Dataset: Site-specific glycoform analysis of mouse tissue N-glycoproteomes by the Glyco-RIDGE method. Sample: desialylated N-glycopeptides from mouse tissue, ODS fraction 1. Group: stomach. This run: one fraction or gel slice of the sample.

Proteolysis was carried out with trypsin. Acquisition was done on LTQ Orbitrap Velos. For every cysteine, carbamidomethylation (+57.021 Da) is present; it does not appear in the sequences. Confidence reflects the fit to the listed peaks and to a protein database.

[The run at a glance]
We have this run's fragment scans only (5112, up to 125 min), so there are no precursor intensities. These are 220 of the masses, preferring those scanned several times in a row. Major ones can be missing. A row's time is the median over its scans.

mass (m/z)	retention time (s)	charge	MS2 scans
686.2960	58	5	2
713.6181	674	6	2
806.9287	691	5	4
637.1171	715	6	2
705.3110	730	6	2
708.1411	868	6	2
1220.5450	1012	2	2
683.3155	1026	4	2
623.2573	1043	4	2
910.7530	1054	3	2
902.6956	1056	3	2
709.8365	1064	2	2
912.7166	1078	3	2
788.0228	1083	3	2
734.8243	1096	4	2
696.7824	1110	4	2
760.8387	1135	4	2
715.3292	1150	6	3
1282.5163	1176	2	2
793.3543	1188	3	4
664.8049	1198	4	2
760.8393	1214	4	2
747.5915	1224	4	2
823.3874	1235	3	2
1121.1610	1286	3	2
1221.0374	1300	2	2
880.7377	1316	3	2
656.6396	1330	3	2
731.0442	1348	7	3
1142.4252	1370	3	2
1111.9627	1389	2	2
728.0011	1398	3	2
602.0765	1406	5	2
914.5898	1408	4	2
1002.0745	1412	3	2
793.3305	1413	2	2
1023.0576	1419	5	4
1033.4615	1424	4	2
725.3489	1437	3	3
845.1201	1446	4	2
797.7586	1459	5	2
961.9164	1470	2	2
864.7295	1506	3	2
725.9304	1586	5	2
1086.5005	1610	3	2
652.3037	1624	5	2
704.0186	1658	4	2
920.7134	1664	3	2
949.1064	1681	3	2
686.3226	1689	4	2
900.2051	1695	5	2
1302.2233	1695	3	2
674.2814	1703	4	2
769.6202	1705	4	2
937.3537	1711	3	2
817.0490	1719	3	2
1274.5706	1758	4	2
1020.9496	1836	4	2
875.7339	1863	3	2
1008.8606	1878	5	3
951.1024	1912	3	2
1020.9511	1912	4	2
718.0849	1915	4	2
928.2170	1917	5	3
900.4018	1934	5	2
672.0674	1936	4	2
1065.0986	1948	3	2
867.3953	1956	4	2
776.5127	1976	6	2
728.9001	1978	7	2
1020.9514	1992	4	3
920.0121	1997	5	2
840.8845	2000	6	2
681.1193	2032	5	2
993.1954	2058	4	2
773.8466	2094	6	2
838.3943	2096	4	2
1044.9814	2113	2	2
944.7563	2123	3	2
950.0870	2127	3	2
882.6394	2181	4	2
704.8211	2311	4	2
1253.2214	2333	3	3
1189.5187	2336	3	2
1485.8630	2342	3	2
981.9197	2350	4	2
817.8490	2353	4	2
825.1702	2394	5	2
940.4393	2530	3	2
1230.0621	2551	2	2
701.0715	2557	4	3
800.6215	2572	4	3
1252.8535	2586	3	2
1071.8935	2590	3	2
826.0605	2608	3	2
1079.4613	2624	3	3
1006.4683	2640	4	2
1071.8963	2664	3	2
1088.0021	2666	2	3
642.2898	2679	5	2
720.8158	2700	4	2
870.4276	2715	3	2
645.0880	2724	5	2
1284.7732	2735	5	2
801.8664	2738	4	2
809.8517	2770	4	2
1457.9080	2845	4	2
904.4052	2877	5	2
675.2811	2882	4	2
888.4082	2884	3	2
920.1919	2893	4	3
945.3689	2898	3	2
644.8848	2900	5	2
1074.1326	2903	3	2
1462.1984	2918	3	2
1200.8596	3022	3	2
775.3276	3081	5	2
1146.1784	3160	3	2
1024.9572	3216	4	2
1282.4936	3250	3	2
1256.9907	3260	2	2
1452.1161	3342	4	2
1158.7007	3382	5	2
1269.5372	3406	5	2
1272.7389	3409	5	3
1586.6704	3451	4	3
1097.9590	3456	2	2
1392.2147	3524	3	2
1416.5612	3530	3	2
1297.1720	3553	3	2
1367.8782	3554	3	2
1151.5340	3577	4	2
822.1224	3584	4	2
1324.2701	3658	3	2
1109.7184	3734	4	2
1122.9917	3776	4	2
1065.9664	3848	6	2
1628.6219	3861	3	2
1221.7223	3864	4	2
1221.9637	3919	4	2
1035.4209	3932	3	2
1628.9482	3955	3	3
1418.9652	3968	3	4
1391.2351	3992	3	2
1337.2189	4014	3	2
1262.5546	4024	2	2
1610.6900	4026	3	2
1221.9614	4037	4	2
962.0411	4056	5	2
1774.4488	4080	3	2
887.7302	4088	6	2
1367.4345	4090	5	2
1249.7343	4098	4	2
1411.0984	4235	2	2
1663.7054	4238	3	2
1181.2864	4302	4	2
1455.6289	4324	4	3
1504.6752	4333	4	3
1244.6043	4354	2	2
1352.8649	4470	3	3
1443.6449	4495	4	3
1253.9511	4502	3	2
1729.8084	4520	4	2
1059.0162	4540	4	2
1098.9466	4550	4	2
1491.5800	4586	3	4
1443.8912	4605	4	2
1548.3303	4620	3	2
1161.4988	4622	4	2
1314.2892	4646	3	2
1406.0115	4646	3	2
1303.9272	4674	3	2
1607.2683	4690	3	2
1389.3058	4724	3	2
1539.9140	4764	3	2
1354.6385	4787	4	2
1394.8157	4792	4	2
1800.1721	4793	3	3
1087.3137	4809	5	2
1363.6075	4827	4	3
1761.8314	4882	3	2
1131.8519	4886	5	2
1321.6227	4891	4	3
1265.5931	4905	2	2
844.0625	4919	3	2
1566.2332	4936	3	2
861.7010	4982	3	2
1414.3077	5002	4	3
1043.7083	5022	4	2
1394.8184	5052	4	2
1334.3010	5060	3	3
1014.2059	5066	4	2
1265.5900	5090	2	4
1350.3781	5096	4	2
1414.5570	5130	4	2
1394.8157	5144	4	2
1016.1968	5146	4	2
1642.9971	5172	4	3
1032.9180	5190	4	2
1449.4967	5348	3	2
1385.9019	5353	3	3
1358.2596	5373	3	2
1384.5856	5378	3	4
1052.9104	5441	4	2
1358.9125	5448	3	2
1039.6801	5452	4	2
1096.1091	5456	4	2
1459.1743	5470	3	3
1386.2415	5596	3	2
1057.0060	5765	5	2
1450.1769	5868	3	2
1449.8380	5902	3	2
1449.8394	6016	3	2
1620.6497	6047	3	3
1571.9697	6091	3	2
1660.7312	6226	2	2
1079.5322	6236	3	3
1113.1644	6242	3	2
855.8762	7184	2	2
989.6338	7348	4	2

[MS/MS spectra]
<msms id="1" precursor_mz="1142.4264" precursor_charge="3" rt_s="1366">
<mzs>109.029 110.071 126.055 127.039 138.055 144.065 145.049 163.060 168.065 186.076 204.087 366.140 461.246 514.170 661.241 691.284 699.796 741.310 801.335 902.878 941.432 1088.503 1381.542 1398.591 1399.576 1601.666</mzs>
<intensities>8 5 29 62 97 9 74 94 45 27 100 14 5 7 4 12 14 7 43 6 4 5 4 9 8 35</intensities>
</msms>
What each peak is: 204.087 (HexNAc oxonium), 138.055 (HexNAc fragment oxonium), 168.065 (HexNAc-2H2O oxonium), 801.335 (Y1^2+), 1601.666 (Y1), 186.076 (HexNAc-H2O oxonium), 699.796 (Y0^2+), 366.140 (HexHexNAc oxonium), 1398.591 (Y0), 144.065 (HexNAc fragment oxonium), 514.170 (b4), 902.878 (Y2^2+), 110.071 (Imm-H), 461.246 (y4), 661.241 (b5)
Rank 1: SECHFYN(HexNAc2Hex10)GTQR [0.90]
From: H-2 class II histocompatibility antigen, I-A beta chain (H2-Eb1, P18468) (or a close relative)

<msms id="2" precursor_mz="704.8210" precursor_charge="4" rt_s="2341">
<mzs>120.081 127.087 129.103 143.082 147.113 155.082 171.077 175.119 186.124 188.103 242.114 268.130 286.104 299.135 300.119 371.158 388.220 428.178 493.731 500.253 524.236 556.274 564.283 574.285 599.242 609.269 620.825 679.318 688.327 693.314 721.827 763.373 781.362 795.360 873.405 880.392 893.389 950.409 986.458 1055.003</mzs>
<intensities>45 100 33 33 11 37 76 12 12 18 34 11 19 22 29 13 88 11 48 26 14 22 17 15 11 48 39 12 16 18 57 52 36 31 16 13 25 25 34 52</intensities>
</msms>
What each peak is: 127.087 (internal-GP-CO), 388.220 (y4), 171.077 (internal-GP(ox)), 721.827 (b16^2+), 609.269 (b13^2+), 493.731 (y10^2+), 120.081 (Imm-F), 155.082 (internal-GP), 986.458 (y10), 242.114 (internal-P(ox)GA), 143.082 (internal-GP(ox)-CO), 129.103 (y1-H2O), 795.360 (b17^2+), 300.119 (internal-P(ox)GE), 950.409 (b10), 893.389 (b9), 556.274 (y6-H2O), 299.135 (internal-P(ox)GQ), 693.314 (b15^2+), 873.405 (y9), 688.327 (y7), 574.285 (y6), 524.236 (b11^2+), 371.158 (internal-EP(ox)GA), 880.392 (b19^2+), 147.113 (y1), 599.242 (internal-P(ox)GQNGE), 268.130 (internal-GPP(ox))
Rank 1: GGP(ox)GERGEHGPP(ox)GPAGFP(ox)GAP(ox)GQNGEP(ox)GAK [0.35]
From: Collagen alpha-1(III) chain (Col3a1, P08121), if the peptide is right

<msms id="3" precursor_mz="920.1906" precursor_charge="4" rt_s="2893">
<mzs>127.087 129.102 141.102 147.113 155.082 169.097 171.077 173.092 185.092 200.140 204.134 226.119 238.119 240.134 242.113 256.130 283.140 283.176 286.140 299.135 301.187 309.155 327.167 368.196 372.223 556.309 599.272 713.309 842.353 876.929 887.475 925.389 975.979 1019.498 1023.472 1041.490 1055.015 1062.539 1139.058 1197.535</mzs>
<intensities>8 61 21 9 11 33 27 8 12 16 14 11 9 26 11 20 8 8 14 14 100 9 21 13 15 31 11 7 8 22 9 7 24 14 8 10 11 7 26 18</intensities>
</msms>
What each peak is: 301.187 (y3), 129.102 (y1-H2O), 169.097 (internal-PA), 556.309 (y6), 1139.058 (y23^2+), 240.134 (internal-PAA), 975.979 (y19^2+), 876.929 (y17^2+), 141.102 (internal-PA-CO), 327.167 (internal-TPQ), 256.130 (internal-SPA), 200.140 (b2), 372.223 (y4), 1019.498 (y20^2+), 204.134 (y2), 286.140 (internal-TSP), 368.196 (internal-PAAQ), 185.092 (internal-SP), 1055.015 (y21^2+), 226.119 (internal-PQ), 155.082 (internal-PG), 1041.490 (b10), 147.113 (y1), 309.155 (internal-TPQ-H2O), 238.119 (internal-SPA-H2O), 283.176 (y3-H2O), 1023.472 (b10-H2O), 173.092 (internal-TA), 127.087 (internal-PG-CO)
Rank 1: AKPAAQSEEETATSPAASPTPQSAERSPSQEPSAPGK [0.90]
From: Eukaryotic translation initiation factor 3 subunit B (Eif3b, Q8JZQ9)

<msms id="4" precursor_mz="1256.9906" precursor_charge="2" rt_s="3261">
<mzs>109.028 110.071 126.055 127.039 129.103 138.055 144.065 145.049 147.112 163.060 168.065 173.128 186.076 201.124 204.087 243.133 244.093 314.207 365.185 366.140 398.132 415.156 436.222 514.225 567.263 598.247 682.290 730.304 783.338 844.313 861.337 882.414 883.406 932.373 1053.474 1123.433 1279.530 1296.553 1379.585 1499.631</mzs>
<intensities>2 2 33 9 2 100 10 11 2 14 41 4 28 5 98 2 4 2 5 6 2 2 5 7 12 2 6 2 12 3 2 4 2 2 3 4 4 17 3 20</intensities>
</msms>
What each peak is: 138.055 (HexNAc fragment oxonium), 204.087 (HexNAc oxonium), 168.065 (HexNAc-2H2O oxonium), 186.076 (HexNAc-H2O oxonium), 1499.631 (Y1), 1296.553 (Y0), 567.263 (y5), 783.338 (y7), 144.065 (HexNAc fragment oxonium), 514.225 (b5), 682.290 (y6), 366.140 (HexHexNAc oxonium), 436.222 (y4), 365.185 (y3), 201.124 (internal-VT), 173.128 (internal-VT-CO), 244.093 (b2), 882.414 (y8), 844.313 (b8-NH3), 1053.474 (y10), 147.112 (y1), 415.156 (b4), 129.103 (y1-H2O), 598.247 (b6-NH3), 730.304 (b7), 398.132 (b4-NH3), 932.373 (b9), 861.337 (b8)
Rank 1: DQGN(HexNAc2Hex5)VTDMASMK [0.90]
From: Phospholipase B-like 1 (Plbd1, Q8VCI0)

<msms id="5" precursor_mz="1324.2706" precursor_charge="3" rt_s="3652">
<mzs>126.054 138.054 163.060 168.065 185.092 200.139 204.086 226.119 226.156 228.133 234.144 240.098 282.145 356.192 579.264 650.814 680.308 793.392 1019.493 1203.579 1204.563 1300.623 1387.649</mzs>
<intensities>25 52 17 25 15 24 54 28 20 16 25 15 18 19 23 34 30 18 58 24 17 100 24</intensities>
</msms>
What each peak is: 1300.623 (y12), 1019.493 (y9), 650.814 (y12^2+), 680.308 (y6), 226.119 (internal-QP), 234.144 (y2), 1203.579 (y11), 200.139 (a2), 1387.649 (y13), 579.264 (y5), 356.192 (b3), 282.145 (internal-SPP), 793.392 (y7), 228.133 (b2), 185.092 (internal-SP)
Rank 1: NIQQDNSEAGTQPQVQTDGQQTSQSPPSPELTSEESK [0.90]
From: Heat shock protein 105 kDa (Hsph1, Q61699)

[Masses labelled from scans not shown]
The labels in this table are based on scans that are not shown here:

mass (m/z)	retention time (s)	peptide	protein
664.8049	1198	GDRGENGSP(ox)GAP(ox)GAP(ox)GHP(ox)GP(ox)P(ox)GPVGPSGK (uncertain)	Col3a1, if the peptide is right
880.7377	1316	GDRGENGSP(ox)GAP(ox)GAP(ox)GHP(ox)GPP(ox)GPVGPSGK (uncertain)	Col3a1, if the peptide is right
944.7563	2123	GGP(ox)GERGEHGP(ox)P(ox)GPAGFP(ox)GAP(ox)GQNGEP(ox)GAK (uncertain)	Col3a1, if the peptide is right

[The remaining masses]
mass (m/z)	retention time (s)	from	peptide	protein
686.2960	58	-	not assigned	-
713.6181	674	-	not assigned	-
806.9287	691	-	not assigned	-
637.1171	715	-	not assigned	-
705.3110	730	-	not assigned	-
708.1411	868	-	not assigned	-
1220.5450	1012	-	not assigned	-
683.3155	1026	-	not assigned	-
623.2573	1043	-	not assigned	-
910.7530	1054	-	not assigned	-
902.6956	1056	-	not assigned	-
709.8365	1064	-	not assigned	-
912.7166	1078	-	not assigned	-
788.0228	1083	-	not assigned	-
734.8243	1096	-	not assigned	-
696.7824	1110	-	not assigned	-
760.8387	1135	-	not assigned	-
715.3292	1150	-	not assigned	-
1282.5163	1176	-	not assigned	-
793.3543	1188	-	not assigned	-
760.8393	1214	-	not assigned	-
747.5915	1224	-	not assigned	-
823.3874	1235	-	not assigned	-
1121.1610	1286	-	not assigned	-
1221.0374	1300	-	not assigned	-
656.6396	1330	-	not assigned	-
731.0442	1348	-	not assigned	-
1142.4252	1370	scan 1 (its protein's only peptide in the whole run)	SECHFYN(HexNAc2Hex10)GTQR	H2-Eb1 (or a close relative) (rests on one peptide)
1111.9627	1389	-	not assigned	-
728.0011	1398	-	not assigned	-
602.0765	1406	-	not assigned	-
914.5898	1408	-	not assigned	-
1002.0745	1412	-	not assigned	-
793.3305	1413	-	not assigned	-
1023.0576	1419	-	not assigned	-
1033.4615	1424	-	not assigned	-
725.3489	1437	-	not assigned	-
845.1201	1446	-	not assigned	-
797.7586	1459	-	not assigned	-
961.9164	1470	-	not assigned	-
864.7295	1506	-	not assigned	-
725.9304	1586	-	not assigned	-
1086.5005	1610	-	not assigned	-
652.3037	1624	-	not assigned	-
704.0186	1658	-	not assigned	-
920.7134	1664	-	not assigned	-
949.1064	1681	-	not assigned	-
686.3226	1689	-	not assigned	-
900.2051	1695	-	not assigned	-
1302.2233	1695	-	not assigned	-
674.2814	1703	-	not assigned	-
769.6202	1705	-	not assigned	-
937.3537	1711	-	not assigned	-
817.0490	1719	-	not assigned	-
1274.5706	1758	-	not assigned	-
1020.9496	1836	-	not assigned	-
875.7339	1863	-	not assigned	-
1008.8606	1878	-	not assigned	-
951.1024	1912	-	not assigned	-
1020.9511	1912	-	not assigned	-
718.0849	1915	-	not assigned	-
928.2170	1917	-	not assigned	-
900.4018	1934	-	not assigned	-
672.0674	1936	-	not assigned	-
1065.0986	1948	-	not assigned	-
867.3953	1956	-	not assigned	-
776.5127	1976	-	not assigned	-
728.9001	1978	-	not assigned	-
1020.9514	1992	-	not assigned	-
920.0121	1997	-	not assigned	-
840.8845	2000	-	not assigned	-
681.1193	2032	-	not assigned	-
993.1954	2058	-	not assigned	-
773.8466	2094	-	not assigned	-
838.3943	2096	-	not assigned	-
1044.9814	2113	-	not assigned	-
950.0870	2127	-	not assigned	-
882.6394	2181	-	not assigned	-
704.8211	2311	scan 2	GGP(ox)GERGEHGPP(ox)GPAGFP(ox)GAP(ox)GQNGEP(ox)GAK (only a guess)	Col3a1, if the peptide is right
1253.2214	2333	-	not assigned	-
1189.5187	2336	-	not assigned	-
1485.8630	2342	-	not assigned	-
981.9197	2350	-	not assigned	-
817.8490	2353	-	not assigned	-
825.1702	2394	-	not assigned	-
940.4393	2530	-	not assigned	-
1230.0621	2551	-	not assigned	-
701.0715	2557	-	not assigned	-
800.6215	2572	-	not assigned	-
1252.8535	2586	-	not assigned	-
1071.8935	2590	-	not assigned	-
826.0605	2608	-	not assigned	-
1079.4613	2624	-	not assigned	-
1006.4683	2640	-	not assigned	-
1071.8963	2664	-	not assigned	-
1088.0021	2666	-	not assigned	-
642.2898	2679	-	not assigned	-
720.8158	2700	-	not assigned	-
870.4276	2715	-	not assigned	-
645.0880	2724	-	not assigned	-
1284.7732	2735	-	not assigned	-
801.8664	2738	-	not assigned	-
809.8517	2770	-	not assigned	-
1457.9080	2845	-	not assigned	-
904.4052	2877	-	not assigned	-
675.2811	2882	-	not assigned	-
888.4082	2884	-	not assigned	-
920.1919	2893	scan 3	AKPAAQSEEETATSPAASPTPQSAERSPSQEPSAPGK	Eif3b
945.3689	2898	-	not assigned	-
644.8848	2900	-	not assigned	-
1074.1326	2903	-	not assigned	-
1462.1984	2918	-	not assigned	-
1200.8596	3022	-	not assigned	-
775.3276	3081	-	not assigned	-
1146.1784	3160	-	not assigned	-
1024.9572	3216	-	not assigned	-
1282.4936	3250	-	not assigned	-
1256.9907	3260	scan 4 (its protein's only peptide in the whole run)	DQGN(HexNAc2Hex5)VTDMASMK	Plbd1 (rests on one peptide)
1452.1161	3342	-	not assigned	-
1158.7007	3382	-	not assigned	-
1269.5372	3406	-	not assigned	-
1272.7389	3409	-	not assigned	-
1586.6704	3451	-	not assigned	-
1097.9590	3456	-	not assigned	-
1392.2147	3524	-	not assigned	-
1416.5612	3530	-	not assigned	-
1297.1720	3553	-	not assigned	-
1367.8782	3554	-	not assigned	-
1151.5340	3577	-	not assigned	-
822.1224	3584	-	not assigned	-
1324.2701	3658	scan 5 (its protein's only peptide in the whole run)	NIQQDNSEAGTQPQVQTDGQQTSQSPPSPELTSEESK	Hsph1 (rests on one peptide)
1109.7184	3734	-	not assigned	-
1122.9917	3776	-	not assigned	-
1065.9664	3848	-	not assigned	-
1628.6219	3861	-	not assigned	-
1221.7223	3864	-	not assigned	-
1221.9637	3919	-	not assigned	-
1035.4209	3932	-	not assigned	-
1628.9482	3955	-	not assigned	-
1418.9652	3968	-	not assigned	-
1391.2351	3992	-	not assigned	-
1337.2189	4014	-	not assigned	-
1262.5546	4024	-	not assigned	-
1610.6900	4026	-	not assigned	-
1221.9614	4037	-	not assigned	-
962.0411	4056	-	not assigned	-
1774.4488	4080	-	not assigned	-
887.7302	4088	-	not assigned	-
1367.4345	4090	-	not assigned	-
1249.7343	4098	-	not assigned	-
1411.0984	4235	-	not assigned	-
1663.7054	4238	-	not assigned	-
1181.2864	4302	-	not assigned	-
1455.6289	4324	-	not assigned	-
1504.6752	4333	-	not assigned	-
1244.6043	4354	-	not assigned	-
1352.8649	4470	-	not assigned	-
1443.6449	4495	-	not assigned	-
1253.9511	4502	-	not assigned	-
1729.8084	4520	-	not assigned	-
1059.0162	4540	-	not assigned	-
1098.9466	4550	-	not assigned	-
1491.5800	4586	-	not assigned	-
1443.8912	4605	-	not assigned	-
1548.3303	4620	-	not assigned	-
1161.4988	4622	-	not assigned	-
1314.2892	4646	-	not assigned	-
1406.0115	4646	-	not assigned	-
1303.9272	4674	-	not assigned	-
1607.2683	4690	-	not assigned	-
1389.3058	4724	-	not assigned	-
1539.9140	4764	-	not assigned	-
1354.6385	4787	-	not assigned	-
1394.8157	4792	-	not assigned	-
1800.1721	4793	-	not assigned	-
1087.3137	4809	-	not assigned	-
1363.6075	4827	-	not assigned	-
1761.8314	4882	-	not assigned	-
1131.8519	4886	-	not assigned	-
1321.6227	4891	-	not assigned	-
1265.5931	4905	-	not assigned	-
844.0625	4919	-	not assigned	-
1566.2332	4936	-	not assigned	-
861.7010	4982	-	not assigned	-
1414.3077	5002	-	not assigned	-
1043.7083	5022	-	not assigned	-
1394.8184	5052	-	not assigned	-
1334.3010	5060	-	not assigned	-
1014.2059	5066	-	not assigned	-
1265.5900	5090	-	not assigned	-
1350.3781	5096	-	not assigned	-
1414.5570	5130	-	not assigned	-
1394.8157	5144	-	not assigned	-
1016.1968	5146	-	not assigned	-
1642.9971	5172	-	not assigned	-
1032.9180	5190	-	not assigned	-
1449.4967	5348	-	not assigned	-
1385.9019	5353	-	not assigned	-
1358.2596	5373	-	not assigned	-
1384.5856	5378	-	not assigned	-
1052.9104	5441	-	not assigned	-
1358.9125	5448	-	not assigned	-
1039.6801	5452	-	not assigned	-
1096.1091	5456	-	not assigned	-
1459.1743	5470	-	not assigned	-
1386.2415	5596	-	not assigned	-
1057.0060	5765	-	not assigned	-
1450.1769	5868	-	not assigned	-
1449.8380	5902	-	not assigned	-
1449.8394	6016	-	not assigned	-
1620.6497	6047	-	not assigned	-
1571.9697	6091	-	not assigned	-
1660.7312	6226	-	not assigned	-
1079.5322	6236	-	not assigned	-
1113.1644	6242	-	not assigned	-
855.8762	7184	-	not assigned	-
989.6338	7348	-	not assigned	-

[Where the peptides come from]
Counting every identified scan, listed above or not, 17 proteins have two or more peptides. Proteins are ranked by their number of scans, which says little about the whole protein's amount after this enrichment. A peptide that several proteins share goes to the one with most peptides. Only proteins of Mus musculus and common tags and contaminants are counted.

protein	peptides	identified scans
Truncated profilaggrin/filaggrin flaky tail mutant form (Flg, C1KG51), a common contaminant	16	129
Collagen alpha-1(III) chain (Col3a1, P08121)	5	45
Filamin-A (Flna, Q8BTM8)	3	13
Eukaryotic translation initiation factor 3 subunit B (Eif3b, Q8JZQ9)	3	8
Collagen alpha-2(I) chain (Col1a2, Q01149)	4	7
Heat shock 70 kDa protein 4 (Hspa4, Q61316)	4	7
Repetin (Rptn, P97347)	3	7
Laminin subunit beta-1 (Lamb1, P02469)	2	5
Fibrillin-1 (Fbn1, Q61554)	4	4
Tenascin (Tnc, Q80YX1)	3	4
Protein phosphatase 1G (Ppm1g, Q61074)	2	4
Basement membrane-specific heparan sulfate proteoglycan core protein (Hspg2, E9PZ16)	2	4
Matrix-remodeling-associated protein 7 (Mxra7, Q9CZH7)	2	3
Mast cell carboxypeptidase A (Cpa3, P15089)	2	3
UBX domain-containing protein 4 (Ubxn4, Q8VCH8)	2	3
Protein disulfide-isomerase A2 (Pdia2, D3Z6P0)	2	2
Golgi apparatus protein 1 (Glg1, Q61543)	2	2